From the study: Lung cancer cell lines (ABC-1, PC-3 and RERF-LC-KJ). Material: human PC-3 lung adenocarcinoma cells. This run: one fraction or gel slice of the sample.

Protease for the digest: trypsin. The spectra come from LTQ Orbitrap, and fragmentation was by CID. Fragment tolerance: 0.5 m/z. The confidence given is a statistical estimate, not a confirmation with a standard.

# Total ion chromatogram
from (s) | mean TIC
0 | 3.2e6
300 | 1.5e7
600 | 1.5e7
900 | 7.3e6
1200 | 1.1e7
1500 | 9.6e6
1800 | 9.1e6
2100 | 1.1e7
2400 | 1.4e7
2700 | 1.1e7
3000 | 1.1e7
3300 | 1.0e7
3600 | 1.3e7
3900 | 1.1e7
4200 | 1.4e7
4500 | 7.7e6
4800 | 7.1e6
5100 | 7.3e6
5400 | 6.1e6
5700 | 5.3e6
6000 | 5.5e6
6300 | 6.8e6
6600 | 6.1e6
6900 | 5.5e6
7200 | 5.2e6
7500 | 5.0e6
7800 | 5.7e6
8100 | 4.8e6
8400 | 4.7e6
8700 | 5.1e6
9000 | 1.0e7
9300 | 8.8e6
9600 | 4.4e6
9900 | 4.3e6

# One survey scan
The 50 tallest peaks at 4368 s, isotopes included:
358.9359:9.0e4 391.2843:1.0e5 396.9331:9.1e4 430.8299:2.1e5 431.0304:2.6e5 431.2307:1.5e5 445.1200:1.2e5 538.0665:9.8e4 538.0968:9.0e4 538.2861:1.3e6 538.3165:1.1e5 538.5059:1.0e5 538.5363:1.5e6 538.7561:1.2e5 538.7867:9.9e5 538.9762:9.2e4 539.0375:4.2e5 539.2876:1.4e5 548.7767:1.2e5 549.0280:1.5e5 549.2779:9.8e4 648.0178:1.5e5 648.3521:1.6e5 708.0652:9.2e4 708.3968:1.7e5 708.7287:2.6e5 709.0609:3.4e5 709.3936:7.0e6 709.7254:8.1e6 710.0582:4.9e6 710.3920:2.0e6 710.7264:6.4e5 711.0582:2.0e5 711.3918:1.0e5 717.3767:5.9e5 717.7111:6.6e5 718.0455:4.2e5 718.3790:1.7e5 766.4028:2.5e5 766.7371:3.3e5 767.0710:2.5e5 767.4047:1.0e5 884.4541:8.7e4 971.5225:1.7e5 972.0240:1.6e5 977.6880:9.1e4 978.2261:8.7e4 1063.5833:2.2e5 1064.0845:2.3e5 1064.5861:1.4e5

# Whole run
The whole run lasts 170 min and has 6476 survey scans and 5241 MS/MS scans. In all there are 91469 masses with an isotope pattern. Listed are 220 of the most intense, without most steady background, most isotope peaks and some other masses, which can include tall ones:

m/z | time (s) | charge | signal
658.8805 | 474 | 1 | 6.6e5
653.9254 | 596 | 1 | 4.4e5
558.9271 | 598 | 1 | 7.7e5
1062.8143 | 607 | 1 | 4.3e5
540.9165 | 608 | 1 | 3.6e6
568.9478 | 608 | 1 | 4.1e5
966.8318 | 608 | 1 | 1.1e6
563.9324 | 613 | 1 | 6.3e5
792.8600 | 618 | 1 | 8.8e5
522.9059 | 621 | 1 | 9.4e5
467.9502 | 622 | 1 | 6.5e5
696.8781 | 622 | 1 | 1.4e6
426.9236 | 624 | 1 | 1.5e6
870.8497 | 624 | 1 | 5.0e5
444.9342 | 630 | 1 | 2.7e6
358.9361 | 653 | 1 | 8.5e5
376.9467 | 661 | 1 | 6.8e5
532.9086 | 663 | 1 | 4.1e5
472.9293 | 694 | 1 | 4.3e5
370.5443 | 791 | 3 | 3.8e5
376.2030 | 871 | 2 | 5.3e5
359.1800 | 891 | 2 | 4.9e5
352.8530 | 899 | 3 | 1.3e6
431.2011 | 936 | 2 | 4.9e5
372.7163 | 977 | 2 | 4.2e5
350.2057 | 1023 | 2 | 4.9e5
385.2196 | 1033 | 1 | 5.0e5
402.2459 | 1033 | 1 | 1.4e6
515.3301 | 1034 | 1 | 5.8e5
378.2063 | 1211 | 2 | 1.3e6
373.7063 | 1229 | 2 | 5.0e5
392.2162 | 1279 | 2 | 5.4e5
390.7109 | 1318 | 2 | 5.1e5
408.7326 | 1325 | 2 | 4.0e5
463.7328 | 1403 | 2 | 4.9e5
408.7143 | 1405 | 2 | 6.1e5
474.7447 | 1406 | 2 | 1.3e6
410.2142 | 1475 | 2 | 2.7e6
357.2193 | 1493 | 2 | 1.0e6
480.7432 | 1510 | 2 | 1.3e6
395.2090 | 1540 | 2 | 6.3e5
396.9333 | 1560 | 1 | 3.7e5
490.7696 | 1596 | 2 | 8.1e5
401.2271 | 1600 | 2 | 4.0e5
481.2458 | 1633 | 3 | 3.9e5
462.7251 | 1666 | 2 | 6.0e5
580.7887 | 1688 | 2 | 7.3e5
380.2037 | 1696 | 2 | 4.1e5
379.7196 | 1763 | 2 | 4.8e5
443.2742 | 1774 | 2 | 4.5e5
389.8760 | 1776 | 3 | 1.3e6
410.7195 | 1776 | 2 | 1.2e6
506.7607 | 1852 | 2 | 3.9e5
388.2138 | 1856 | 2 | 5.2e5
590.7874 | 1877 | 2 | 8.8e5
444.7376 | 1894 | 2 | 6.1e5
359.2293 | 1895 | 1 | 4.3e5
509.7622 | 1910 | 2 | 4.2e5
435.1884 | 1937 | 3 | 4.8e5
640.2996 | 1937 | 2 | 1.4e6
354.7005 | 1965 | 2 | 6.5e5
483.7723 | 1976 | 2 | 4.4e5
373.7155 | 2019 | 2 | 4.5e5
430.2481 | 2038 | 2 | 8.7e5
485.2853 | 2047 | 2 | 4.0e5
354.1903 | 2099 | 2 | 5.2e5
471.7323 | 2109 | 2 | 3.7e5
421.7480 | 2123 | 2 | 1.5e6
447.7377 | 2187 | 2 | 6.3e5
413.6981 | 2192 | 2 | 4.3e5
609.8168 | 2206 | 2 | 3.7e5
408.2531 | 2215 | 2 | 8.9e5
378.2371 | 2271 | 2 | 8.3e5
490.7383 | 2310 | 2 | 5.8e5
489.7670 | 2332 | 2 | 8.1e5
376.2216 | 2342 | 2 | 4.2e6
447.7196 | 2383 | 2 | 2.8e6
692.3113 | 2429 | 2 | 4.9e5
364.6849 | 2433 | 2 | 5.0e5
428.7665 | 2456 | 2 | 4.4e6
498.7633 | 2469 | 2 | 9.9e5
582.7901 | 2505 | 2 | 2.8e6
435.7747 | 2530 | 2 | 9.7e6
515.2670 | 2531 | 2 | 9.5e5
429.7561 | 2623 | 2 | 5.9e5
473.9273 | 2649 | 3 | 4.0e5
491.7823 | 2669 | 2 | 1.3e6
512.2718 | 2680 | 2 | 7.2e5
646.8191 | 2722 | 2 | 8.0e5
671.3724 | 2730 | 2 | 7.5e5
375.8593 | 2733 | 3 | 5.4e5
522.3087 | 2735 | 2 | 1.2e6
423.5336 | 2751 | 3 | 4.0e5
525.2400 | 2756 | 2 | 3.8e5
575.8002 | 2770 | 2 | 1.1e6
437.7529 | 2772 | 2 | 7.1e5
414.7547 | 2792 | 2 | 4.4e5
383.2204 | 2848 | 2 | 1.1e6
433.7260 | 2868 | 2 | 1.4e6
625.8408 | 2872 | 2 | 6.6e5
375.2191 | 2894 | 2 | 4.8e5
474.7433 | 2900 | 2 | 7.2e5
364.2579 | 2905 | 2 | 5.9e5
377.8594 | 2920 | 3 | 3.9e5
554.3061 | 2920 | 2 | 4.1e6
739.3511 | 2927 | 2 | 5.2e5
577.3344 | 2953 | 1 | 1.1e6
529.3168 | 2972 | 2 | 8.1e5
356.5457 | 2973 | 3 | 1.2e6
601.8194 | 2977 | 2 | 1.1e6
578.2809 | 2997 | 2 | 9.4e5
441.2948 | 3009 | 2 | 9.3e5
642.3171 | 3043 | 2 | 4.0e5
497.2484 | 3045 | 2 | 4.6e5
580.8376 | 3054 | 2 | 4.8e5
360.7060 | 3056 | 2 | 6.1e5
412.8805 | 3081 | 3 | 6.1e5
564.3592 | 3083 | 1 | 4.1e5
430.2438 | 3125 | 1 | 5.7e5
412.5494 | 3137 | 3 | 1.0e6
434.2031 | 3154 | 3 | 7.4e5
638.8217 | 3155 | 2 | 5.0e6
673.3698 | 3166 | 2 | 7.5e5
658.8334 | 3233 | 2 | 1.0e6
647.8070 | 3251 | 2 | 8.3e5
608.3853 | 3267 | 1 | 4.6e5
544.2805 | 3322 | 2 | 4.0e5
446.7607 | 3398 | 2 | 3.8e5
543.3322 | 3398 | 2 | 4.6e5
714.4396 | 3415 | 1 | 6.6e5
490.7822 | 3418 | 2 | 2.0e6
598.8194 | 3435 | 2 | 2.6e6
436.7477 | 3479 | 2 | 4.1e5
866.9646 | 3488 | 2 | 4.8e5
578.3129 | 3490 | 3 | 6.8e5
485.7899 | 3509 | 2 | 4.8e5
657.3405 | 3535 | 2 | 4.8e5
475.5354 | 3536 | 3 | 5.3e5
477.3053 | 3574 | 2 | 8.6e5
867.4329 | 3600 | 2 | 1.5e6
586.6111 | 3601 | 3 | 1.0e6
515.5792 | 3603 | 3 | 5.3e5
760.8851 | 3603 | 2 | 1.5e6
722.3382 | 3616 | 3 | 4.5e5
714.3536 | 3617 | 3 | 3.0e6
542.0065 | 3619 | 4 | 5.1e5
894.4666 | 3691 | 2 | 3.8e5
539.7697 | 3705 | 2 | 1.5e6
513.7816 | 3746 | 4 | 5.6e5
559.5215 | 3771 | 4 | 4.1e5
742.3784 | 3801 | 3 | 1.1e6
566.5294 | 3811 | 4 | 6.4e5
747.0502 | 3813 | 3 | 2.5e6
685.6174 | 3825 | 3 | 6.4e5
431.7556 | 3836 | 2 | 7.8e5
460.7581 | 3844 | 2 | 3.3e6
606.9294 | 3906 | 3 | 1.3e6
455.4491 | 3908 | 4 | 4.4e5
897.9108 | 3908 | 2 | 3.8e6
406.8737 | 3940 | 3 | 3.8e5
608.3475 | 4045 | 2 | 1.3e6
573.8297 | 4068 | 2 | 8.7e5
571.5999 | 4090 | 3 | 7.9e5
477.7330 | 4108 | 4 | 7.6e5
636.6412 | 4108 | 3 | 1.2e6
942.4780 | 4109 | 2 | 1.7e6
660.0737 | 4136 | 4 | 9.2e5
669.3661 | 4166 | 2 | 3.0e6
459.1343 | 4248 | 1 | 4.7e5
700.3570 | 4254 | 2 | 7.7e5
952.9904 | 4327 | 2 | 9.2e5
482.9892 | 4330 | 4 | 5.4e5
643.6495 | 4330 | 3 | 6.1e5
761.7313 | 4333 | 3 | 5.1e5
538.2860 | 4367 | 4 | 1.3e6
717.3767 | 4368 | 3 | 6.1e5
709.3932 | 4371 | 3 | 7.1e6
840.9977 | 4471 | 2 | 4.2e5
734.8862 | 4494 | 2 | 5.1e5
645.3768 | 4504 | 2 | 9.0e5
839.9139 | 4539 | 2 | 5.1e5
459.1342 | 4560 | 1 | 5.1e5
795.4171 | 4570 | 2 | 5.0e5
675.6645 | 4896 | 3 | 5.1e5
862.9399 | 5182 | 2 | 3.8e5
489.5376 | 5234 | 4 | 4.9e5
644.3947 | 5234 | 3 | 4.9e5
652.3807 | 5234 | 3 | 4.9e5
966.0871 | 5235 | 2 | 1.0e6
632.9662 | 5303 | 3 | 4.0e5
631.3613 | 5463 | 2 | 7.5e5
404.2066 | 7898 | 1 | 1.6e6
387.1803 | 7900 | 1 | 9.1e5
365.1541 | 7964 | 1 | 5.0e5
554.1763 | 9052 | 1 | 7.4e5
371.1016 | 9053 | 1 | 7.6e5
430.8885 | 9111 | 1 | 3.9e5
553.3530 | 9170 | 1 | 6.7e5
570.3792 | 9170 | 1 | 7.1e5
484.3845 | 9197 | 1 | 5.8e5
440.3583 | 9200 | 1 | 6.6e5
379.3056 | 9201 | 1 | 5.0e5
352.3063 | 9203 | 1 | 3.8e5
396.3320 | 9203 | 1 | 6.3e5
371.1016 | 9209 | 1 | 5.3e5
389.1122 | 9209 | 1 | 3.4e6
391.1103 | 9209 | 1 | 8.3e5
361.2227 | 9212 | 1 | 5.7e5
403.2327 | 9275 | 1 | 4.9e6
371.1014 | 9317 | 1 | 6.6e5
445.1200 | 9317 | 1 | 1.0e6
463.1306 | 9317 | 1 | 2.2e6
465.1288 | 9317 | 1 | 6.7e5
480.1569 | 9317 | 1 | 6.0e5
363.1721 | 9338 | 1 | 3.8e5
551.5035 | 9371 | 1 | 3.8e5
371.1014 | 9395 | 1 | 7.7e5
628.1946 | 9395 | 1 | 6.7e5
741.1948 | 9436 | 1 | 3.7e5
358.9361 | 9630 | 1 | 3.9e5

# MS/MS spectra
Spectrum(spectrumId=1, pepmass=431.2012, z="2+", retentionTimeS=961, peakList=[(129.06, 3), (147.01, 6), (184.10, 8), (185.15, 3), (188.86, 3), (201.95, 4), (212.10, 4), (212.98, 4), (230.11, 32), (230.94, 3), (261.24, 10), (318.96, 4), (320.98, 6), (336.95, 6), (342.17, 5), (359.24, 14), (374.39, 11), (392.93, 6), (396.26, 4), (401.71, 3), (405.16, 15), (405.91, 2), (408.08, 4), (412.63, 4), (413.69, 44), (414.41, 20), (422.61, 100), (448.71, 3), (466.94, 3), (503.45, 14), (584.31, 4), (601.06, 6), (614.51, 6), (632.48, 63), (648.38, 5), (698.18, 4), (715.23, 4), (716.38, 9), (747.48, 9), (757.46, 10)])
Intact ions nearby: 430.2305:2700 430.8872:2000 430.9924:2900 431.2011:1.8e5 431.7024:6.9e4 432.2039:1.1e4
Possible sequences: {"NDEELNK": "99%"}
From: Histone H2A type 1-A (H2AC1, Q96QV6) (or a close relative)
Labelled peaks: 261.24 is y2, 374.39 is y3, 503.45 is y4, 632.48 is y5, 747.48 is y6, 230.11 is b2, 359.24 is b3, 614.51 is y5-H2O, 212.10 is b2-H2O, 342.17 is b3-NH3, 584.31 is b5-NH3, 422.61 is precursor-H2O++

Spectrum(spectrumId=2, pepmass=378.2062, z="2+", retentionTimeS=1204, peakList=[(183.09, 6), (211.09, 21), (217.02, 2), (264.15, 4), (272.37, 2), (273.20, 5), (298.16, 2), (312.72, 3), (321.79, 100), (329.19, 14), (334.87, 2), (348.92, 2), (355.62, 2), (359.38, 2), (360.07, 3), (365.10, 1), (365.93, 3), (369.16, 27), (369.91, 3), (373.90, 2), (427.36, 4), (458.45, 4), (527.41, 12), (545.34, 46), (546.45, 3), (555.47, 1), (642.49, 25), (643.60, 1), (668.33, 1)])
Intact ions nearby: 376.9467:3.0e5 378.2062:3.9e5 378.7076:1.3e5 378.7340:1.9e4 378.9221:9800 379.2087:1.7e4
Possible sequences: {"LPSEGPR": "99%"}
From: Flavin reductase (NADPH) (BLVRB, P30043)
Labelled peaks: 329.19 is y3, 458.45 is y4, 545.34 is y5, 273.20 is y5++, 642.49 is y6, 321.79 is y6++, 211.09 is b2, 427.36 is b4, 527.41 is y5-H2O, 183.09 is a2, 369.16 is precursor-H2O++, 546.45 is y5 M+1, 643.60 is y6 M+1

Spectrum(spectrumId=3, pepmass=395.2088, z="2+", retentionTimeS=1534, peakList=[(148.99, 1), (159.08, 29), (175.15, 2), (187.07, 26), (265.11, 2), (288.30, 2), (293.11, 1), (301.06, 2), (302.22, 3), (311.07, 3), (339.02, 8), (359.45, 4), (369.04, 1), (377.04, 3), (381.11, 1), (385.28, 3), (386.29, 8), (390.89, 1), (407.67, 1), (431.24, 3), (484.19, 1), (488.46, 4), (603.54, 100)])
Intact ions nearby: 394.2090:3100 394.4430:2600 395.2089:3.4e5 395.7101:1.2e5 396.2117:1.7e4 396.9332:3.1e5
Possible sequences: {"SVDEALR": "95%"}
From: Peroxiredoxin-2 (PRDX2, P32119) (or a close relative)
Labelled peaks: 175.15 is y1, 359.45 is y3, 488.46 is y4, 603.54 is y5, 187.07 is b2, 302.22 is b3, 431.24 is b4, 159.08 is a2, 386.29 is precursor-H2O++

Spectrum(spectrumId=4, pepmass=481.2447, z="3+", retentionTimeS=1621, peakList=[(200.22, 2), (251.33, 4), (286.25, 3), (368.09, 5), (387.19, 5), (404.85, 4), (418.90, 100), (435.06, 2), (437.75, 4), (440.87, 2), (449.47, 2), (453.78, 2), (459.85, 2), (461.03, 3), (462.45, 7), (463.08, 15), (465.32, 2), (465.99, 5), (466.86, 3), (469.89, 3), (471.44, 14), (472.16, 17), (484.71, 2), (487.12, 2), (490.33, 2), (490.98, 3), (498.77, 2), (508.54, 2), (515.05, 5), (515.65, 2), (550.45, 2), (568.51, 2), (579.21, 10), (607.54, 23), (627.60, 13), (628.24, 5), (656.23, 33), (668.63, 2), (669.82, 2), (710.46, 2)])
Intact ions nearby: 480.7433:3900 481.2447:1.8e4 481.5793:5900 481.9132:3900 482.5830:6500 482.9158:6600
Possible sequences: {"MGPGAASGGERPNLK": "90%"}
From: Ras-related protein Rab-1B (RAB1B, Q9H0U4) (or a close relative)
Labelled peaks: 471.44 is y4, 515.05 is y10++, 550.45 is y11++, 579.21 is y12++, 418.90 is y13+++, 656.23 is y14++, 286.25 is b3, 627.60 is y5 or y13++

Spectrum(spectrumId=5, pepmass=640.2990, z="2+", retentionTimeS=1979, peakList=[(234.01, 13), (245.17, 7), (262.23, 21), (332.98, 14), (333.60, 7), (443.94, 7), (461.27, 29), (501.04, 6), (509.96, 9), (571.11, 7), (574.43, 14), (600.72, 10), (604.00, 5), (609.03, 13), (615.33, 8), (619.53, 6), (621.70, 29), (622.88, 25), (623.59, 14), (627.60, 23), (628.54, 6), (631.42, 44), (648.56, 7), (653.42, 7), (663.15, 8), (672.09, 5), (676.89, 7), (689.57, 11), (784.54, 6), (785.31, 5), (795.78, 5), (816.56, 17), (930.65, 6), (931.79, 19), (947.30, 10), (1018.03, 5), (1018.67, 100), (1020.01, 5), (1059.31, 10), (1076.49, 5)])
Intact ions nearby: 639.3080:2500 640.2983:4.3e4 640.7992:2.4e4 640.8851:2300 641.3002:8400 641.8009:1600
Possible sequences: {"NFSDNQLQEGK": "99%"}
From: Transgelin-2 (TAGLN2, P37802)
Labelled peaks: 332.98 is y3, 461.27 is y4, 574.43 is y5, 816.56 is y7, 931.79 is y8, 1018.67 is y9, 509.96 is y9++, 262.23 is b2, 947.30 is b8, 1076.49 is b9, 245.17 is b2-NH3, 930.65 is b8-NH3, 234.01 is a2, 631.42 is precursor-H2O++

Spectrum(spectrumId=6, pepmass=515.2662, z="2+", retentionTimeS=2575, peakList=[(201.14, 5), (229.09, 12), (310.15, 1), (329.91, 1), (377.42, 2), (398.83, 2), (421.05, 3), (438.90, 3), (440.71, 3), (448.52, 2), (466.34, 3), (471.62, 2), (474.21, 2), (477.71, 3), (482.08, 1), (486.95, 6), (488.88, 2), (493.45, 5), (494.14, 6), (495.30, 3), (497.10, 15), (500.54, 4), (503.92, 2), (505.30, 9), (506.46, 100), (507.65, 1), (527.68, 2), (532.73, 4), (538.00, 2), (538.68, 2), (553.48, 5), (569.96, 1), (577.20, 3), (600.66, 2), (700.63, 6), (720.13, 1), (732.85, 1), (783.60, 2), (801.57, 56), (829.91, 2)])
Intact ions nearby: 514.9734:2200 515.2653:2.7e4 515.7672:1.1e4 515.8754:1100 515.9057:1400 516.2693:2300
Possible sequences: {"VETFSGVYK": "95%"}
From: Small ribosomal subunit protein eS7 (RPS7, P62081)
Labelled peaks: 466.34 is y4, 553.48 is y5, 700.63 is y6, 801.57 is y7, 229.09 is b2, 783.60 is y7-H2O, 201.14 is a2, 506.46 is precursor-H2O++

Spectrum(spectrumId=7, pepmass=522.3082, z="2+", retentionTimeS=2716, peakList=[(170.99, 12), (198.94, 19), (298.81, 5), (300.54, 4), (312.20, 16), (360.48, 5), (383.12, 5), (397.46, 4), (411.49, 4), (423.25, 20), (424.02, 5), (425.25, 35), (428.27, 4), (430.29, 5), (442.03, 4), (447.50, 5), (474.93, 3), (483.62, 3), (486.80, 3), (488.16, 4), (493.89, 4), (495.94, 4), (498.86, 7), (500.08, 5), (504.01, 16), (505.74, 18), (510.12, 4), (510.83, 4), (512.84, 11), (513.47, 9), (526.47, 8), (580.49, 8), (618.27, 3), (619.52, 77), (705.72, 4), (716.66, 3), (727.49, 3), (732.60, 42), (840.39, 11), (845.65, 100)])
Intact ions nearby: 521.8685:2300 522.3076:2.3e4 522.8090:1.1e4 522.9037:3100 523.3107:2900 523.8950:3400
Possible sequences: {"VVLIGDSGVGK": "99%"}
From: Ras-related protein Rab-11B (RAB11B, Q15907) (or a close relative)
Labelled peaks: 360.48 is y4, 447.50 is y5, 619.52 is y7, 732.60 is y8, 845.65 is y9, 423.25 is y9++, 312.20 is b3, 425.25 is b4, 840.39 is b9, 430.29 is y5-NH3, 397.46 is a4, 513.47 is precursor-H2O++

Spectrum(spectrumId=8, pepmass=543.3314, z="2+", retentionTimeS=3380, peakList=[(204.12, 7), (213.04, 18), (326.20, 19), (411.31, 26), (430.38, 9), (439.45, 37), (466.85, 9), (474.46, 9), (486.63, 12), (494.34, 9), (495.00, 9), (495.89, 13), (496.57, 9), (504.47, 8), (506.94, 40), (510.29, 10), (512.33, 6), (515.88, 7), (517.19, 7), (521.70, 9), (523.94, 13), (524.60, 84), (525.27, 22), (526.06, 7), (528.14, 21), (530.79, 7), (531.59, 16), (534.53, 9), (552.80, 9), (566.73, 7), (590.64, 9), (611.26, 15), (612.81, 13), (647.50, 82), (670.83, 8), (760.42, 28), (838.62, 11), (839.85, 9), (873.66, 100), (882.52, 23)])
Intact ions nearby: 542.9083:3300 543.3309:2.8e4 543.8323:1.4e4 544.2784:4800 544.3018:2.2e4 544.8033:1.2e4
Possible sequences: {"LVLLGESAVGK": "99%"}
From: Ras-related protein Rab-5C (RAB5C, P51148) (or a close relative)
Labelled peaks: 204.12 is y2, 647.50 is y7, 760.42 is y8, 873.66 is y9, 213.04 is b2, 326.20 is b3, 439.45 is b4, 882.52 is b9, 411.31 is a4, 534.53 is precursor-H2O++

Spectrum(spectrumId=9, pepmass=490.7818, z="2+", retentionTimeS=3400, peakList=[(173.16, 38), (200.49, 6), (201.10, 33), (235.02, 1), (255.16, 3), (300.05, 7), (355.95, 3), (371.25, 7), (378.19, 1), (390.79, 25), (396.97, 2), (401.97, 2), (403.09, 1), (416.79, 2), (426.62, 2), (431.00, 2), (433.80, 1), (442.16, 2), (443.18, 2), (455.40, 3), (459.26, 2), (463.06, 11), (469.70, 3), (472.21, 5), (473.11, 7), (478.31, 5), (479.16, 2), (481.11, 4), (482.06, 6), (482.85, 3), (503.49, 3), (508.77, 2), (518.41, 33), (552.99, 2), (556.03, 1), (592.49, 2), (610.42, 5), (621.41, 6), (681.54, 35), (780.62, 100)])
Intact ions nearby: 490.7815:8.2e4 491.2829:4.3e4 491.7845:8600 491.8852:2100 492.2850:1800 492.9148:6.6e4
Possible sequences: {"TVVYFPVR": "98%"}
From: Glutathione S-transferase P (GSTP1, P09211)
Labelled peaks: 371.25 is y3, 518.41 is y4, 681.54 is y5, 780.62 is y6, 390.79 is y6++, 201.10 is b2, 300.05 is b3, 463.06 is b4, 610.42 is b5, 592.49 is b5-H2O, 173.16 is a2

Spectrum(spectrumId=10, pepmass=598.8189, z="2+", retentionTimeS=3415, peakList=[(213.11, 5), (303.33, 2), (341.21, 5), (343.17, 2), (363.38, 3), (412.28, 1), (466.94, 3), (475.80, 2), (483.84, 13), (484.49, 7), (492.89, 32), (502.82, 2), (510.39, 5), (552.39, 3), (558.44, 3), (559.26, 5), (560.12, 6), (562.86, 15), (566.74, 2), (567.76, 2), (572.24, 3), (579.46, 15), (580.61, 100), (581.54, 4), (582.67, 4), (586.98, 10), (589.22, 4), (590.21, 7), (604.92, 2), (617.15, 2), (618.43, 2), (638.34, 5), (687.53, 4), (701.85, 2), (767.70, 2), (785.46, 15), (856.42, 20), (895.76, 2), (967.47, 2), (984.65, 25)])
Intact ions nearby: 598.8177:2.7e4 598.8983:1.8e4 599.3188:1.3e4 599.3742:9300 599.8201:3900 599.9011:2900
Possible sequences: {"LVQAFQFTDK": "99%"}
From: Peroxiredoxin-1 (PRDX1, Q06830)
Labelled peaks: 363.38 is y3, 510.39 is y4, 638.34 is y5, 785.46 is y6, 856.42 is y7, 984.65 is y8, 492.89 is y8++, 213.11 is b2, 341.21 is b3, 412.28 is b4, 559.26 is b5, 687.53 is b6, 483.84 is y8-H2O++

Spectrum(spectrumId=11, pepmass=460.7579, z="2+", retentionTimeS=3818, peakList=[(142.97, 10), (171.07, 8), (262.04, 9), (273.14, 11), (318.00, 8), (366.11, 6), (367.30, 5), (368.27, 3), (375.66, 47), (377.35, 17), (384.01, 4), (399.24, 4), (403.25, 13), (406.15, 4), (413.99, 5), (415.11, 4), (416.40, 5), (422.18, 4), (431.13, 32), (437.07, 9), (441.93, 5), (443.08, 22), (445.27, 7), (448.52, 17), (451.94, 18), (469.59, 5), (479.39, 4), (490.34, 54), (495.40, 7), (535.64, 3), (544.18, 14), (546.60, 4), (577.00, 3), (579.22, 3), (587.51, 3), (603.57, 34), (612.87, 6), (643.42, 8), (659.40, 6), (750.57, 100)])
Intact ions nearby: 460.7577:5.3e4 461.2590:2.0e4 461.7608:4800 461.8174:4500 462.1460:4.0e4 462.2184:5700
Possible sequences: {"GLFIIDDK": "99%"}
From: Peroxiredoxin-4 (PRDX4, Q13162) (or a close relative)
Labelled peaks: 262.04 is y2, 377.35 is y3, 490.34 is y4, 603.57 is y5, 750.57 is y6, 375.66 is y6++, 171.07 is b2, 318.00 is b3, 431.13 is b4, 544.18 is b5, 659.40 is b6, 142.97 is a2, 403.25 is a4, 451.94 is precursor-H2O++

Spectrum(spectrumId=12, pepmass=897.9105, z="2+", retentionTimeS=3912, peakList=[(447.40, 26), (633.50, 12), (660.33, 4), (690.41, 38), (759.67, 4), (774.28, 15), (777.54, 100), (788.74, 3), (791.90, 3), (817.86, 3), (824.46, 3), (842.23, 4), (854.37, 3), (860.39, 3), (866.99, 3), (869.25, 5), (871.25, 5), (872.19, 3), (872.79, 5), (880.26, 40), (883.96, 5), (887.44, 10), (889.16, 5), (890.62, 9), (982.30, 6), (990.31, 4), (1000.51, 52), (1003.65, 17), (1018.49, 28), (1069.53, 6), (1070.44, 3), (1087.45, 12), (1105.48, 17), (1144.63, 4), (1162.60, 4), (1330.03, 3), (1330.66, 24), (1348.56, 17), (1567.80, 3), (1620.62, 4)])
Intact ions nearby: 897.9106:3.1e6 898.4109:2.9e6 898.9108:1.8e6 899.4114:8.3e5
Possible sequences: {"TGTTGQSGAESGTTEPSAR": "90%"}
From: Mucin-19 (MUC19, Q7Z5P9)
Labelled peaks: 660.33 is y6, 1105.48 is y11, 1162.60 is y12, 633.50 is b7, 690.41 is b8, 890.62 is b10, 887.44 is y9-H2O, 1087.45 is y11-H2O, 1144.63 is y12-H2O, 759.67 is y16-H2O++, 1348.56 is b15-NH3, 889.16 is precursor-H2O++

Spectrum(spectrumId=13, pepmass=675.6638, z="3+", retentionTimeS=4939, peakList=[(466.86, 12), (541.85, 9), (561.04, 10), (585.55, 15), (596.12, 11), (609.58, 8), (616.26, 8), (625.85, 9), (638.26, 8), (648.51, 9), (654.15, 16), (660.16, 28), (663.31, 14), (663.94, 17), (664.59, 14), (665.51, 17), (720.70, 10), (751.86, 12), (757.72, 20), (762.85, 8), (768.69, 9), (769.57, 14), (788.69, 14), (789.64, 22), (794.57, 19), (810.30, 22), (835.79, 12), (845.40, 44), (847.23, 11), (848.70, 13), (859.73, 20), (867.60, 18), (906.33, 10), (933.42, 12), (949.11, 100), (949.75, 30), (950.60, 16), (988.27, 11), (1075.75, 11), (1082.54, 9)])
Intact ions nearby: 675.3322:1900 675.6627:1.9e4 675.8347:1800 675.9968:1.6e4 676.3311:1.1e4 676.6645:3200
Possible sequences: {"KYDVDTLDMVFLDHWK": "99%"}
From: Catechol O-methyltransferase (COMT, P21964)
Labelled peaks: 585.55 is y4, 845.40 is y6, 1075.75 is y8, 596.12 is y9++, 810.30 is y13++, 867.60 is y14++, 949.11 is y15++, 664.59 is b11++, 847.23 is b14++

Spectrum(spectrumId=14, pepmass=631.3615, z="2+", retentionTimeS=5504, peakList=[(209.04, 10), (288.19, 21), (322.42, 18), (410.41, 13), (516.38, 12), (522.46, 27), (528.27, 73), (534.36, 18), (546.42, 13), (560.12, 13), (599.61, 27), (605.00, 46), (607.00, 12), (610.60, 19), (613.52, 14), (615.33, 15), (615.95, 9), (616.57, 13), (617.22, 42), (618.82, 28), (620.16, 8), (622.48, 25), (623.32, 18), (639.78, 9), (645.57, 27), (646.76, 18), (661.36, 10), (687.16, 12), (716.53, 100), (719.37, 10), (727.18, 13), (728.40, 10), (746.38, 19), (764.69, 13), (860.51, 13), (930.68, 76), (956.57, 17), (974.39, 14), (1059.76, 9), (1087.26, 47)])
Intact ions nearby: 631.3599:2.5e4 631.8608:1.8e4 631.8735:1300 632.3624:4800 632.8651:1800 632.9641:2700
Possible sequences: {"AFLTLAEDILR": "99%"}
From: Ras-related protein Rab-10 (RAB10, P61026)
Labelled peaks: 288.19 is y2, 516.38 is y4, 645.57 is y5, 716.53 is y6, 930.68 is y8, 522.46 is y9++, 546.42 is b5, 617.22 is b6, 746.38 is b7, 974.39 is b9, 528.27 is b5-H2O, 956.57 is b9-H2O, 622.48 is precursor-H2O++

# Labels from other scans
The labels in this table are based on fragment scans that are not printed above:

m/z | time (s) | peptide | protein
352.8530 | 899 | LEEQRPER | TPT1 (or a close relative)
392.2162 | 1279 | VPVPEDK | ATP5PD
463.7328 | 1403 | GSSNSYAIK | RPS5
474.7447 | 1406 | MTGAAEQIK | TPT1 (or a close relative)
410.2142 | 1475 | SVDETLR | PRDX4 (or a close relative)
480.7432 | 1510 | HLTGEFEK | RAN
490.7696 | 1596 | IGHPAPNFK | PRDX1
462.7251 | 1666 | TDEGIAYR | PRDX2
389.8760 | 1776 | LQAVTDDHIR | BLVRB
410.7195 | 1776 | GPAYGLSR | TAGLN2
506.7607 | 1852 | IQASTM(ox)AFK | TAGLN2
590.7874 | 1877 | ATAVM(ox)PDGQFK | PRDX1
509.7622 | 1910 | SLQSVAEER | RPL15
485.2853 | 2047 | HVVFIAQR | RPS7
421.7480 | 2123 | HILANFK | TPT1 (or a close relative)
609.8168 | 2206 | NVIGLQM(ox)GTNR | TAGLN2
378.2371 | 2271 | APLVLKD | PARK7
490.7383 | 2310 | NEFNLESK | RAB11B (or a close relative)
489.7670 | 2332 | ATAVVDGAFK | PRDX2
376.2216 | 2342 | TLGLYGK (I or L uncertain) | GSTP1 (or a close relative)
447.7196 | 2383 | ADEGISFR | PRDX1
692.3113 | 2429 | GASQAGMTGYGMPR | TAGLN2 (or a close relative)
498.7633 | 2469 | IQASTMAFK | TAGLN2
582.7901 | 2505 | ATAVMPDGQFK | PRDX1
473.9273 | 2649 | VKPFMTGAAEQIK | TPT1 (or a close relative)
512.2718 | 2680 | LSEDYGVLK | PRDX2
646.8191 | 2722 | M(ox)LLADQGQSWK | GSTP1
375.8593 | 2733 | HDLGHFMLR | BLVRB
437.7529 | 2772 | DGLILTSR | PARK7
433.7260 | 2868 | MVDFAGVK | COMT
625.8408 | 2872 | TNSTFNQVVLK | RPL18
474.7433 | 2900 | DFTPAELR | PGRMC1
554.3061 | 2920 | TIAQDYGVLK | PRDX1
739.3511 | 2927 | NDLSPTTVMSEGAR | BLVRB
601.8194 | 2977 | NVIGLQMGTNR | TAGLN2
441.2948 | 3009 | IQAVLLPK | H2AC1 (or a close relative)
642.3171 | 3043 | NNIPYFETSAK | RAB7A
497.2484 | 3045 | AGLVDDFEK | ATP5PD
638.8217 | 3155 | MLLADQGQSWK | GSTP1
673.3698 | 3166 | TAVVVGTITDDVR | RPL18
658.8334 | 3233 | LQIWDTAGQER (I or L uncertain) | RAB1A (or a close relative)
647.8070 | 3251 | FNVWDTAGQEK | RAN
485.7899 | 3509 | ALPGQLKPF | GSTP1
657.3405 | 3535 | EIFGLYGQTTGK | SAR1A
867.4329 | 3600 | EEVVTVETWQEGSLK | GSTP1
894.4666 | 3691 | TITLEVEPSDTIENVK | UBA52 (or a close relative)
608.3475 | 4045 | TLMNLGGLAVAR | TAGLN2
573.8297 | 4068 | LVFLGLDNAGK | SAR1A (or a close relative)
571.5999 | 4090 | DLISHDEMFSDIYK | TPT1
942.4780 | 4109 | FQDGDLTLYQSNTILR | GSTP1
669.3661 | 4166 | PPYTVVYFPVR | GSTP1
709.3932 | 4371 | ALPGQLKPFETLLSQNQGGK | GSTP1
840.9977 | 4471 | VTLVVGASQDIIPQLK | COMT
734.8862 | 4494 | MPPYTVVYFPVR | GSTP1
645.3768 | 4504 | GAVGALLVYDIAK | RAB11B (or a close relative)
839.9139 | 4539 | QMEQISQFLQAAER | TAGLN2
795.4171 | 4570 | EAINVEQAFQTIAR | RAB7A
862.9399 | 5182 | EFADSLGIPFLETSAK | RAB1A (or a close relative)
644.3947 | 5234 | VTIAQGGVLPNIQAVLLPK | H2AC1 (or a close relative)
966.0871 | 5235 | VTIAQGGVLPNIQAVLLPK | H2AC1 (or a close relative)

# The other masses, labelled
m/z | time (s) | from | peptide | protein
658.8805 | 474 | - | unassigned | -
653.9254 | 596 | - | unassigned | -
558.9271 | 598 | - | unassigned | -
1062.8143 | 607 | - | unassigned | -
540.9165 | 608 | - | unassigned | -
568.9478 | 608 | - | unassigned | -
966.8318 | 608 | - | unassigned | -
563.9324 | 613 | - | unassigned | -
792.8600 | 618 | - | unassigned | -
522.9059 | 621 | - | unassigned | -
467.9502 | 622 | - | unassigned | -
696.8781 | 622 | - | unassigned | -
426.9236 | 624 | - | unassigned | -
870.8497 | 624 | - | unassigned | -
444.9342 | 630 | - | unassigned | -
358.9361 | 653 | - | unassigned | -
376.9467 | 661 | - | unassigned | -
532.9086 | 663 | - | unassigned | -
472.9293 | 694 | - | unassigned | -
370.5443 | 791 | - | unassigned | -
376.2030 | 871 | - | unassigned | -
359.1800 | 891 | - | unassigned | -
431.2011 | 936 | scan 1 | NDEELNK | H2AC1 (or a close relative)
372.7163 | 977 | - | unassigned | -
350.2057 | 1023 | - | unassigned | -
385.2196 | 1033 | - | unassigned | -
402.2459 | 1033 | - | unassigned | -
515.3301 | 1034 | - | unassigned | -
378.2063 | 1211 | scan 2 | LPSEGPR | BLVRB
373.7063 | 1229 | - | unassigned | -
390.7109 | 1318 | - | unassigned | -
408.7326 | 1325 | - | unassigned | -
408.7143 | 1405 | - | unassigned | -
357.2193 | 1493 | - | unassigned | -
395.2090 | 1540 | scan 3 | SVDEALR | PRDX2 (or a close relative)
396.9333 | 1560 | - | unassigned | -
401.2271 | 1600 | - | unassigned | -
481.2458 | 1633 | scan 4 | MGPGAASGGERPNLK | RAB1B (or a close relative)
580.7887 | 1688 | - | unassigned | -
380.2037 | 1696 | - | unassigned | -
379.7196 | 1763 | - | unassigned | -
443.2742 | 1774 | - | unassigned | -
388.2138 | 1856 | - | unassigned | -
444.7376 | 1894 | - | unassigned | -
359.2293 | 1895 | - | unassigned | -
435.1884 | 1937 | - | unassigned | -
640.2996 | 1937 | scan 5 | NFSDNQLQEGK | TAGLN2
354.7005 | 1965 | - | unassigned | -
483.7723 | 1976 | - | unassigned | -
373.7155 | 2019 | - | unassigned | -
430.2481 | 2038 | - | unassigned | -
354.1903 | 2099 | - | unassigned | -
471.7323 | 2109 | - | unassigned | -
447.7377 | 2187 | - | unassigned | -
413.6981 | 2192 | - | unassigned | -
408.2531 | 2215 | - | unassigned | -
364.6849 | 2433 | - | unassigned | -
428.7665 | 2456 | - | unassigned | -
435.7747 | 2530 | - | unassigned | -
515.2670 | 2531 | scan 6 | VETFSGVYK | RPS7
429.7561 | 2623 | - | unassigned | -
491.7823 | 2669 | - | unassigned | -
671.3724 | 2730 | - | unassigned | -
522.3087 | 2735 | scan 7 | VVLIGDSGVGK | RAB11B (or a close relative)
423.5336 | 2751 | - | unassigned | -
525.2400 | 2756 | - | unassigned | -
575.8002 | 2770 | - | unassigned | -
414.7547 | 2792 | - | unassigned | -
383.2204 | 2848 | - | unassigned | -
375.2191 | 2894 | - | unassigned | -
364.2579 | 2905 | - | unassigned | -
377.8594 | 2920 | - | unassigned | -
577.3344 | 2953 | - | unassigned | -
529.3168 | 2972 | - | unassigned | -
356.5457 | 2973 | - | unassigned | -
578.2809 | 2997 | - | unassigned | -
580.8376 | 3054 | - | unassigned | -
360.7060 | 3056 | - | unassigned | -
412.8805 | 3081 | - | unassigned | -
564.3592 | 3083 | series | likely an ethoxylated polymer, in a series with steps of C2H4O | -
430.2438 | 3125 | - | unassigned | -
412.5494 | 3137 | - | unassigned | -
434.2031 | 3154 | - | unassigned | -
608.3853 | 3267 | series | likely an ethoxylated polymer, in a series with steps of C2H4O | -
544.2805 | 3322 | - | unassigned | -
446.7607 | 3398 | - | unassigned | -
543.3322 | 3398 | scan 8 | LVLLGESAVGK | RAB5C (or a close relative)
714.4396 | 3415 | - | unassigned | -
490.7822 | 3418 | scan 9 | TVVYFPVR | GSTP1
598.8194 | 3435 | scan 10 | LVQAFQFTDK | PRDX1
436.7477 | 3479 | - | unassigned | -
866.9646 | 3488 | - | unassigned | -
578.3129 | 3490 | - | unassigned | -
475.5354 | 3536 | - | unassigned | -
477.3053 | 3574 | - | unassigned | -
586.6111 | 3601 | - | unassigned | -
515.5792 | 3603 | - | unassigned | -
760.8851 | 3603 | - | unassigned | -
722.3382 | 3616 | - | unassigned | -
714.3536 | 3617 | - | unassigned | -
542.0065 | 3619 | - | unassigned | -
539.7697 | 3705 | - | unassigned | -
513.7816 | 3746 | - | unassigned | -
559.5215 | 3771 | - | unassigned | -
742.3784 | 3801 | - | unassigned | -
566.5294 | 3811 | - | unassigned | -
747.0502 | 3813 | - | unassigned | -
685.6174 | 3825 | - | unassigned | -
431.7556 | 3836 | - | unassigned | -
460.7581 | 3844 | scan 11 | GLFIIDDK | PRDX4 (or a close relative)
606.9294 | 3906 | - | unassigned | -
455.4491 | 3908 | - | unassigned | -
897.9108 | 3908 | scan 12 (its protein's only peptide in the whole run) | TGTTGQSGAESGTTEPSAR | MUC19 (rests on one peptide)
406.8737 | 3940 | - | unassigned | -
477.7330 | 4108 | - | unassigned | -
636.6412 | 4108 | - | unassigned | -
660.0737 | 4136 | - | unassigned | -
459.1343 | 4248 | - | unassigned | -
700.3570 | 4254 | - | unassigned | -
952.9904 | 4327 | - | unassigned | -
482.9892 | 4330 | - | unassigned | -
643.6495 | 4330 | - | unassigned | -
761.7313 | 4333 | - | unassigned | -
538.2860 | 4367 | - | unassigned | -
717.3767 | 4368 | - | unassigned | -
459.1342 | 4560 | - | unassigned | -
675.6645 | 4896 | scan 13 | KYDVDTLDMVFLDHWK | COMT
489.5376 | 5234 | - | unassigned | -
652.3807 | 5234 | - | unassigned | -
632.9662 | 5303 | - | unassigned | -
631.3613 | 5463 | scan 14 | AFLTLAEDILR | RAB10
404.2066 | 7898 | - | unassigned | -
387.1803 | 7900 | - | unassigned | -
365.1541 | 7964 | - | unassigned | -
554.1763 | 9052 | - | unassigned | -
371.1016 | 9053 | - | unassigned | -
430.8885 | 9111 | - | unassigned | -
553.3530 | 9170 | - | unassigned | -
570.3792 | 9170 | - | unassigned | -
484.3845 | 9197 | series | likely an ethoxylated polymer, in a series with steps of C2H4O | -
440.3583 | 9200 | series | likely an ethoxylated polymer, in a series with steps of C2H4O | -
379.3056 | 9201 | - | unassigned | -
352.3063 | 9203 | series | likely an ethoxylated polymer, in a series with steps of C2H4O | -
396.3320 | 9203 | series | likely an ethoxylated polymer, in a series with steps of C2H4O | -
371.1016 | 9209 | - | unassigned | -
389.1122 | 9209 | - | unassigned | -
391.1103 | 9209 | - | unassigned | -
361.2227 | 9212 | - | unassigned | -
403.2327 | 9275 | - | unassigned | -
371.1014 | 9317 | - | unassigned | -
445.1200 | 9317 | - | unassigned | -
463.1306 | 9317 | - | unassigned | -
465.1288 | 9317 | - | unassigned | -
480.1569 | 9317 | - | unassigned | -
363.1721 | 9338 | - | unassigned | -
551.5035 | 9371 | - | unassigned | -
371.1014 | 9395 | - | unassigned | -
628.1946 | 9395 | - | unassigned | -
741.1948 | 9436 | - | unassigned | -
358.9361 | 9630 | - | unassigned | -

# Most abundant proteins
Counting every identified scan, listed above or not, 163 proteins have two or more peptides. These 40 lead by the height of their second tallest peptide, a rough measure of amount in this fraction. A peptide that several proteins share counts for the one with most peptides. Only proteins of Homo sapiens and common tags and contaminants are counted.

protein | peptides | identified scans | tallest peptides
Glutathione S-transferase P (GSTP1, P09211) | 18 | 42 | 7.1e6 5.0e6 4.2e6
Peroxiredoxin-1 (PRDX1, Q06830) | 11 | 26 | 4.1e6 4.0e6 2.8e6
Peroxiredoxin-4 (PRDX4, Q13162) (or a close relative) | 2 | 4 | 3.3e6 2.7e6
Histone H2A type 1-A (H2AC1, Q96QV6) (or a close relative) | 7 | 13 | 3.8e6 2.6e6 1.0e6
Trypsin (P00761, Sus scrofa), a common contaminant | 5 | 12 | 9.1e6 1.8e6 1.3e6
Transgelin-2 (TAGLN2, P37802) | 11 | 31 | 1.4e6 1.3e6 1.2e6
GTP-binding nuclear protein Ran (RAN, P62826) | 12 | 18 | 1.7e6 1.3e6 1.1e6
Flavin reductase (NADPH) (BLVRB, P30043) | 6 | 16 | 1.3e6 1.3e6 9.2e5
Translationally-controlled tumor protein (TPT1, P13693) | 6 | 11 | 1.5e6 1.3e6 1.3e6
Ubiquitin-ribosomal protein eL40 fusion protein (UBA52, P62987) (or a close relative) | 4 | 10 | 1.7e6 1.1e6 3.8e5
Ras-related protein Rab-1A (RAB1A, P62820) | 11 | 15 | 1.7e6 1.0e6 3.8e5
Small ribosomal subunit protein eS7 (RPS7, P62081) | 7 | 11 | 9.5e5 9.4e5 4.0e5
Ras-related protein Rab-11B (RAB11B, Q15907) | 11 | 19 | 1.2e6 9.0e5 5.9e5
Large ribosomal subunit protein eL18 (RPL18, Q07020) | 3 | 5 | 1.1e6 7.5e5 6.6e5
Peroxiredoxin-2 (PRDX2, P32119) | 7 | 9 | 8.1e5 7.2e5 6.3e5
Parkinson disease protein 7 (PARK7, Q99497) | 9 | 12 | 8.3e5 7.1e5 5.6e4
Catechol O-methyltransferase (COMT, P21964) | 7 | 13 | 1.4e6 5.1e5 4.2e5
Ras-related protein Rab-7a (RAB7A, P51149) | 10 | 14 | 6.6e5 5.0e5 4.0e5
Small ribosomal subunit protein uS7 (RPS5, P46782) | 8 | 8 | 1.1e6 4.9e5 2.1e5
Small COPII coat GTPase SAR1A (SAR1A, Q9NR31) | 4 | 5 | 8.7e5 4.8e5 2.2e5
ATP synthase peripheral stalk subunit d, mitochondrial (ATP5PD, O75947) | 8 | 8 | 5.4e5 4.6e5 2.7e5
Thioredoxin-dependent peroxide reductase, mitochondrial (PRDX3, P30048) | 6 | 7 | 4.7e5 3.4e5 2.7e5
Ras-related protein Rab-10 (RAB10, P61026) | 7 | 8 | 7.5e5 3.3e5 1.8e5
Membrane-associated progesterone receptor component 1 (PGRMC1, O00264) | 6 | 7 | 7.2e5 3.3e5 2.5e5
ATP synthase peripheral stalk subunit OSCP, mitochondrial (ATP5PO, P48047) | 6 | 11 | 3.7e5 3.0e5 2.7e5
Proteasome subunit beta type-5 (PSMB5, P28074) | 9 | 12 | 2.9e5 2.9e5 2.5e5
Large ribosomal subunit protein uL6 (RPL9, P32969) | 7 | 11 | 6.4e5 2.9e5 1.7e5
ATP synthase peripheral stalk subunit b, mitochondrial (ATP5PB, P24539) | 8 | 9 | 3.4e5 2.8e5 2.0e5
Protein FAM3C (FAM3C, Q92520) | 7 | 9 | 4.0e5 2.7e5 2.4e5
Large ribosomal subunit protein eL15 (RPL15, P61313) | 7 | 7 | 4.2e5 2.5e5 2.4e5
Small ribosomal subunit protein uS4 (RPS9, P46781) | 5 | 5 | 2.6e5 2.5e5 2.4e5
Prefoldin subunit 3 (VBP1, P61758) | 9 | 12 | 2.4e5 2.3e5 1.9e5
Tumor protein D52 (TPD52, P55327) | 6 | 7 | 2.5e5 2.3e5 2.0e5
Phosphatidylethanolamine-binding protein 1 (PEBP1, P30086) | 5 | 7 | 3.7e5 2.3e5 1.7e5
Proteasome subunit alpha type-2 (PSMA2, P25787) | 7 | 10 | 2.6e5 2.2e5 1.5e5
Cytochrome b-c1 complex subunit Rieske, mitochondrial (UQCRFS1, P47985) | 4 | 7 | 2.9e5 2.2e5 9.4e4
Large ribosomal subunit protein uL13 (RPL13A, P40429) | 5 | 6 | 4.7e5 2.2e5 1.5e5
Acyl-protein thioesterase 1 (LYPLA1, O75608) | 2 | 2 | 2.0e5 1.9e5
Proteasome subunit beta type-1 (PSMB1, P20618) | 5 | 7 | 2.1e5 1.8e5 1.7e5
Proteasome subunit beta type-6 (PSMB6, P28072) | 3 | 3 | 1.9e5 1.8e5 9.4e4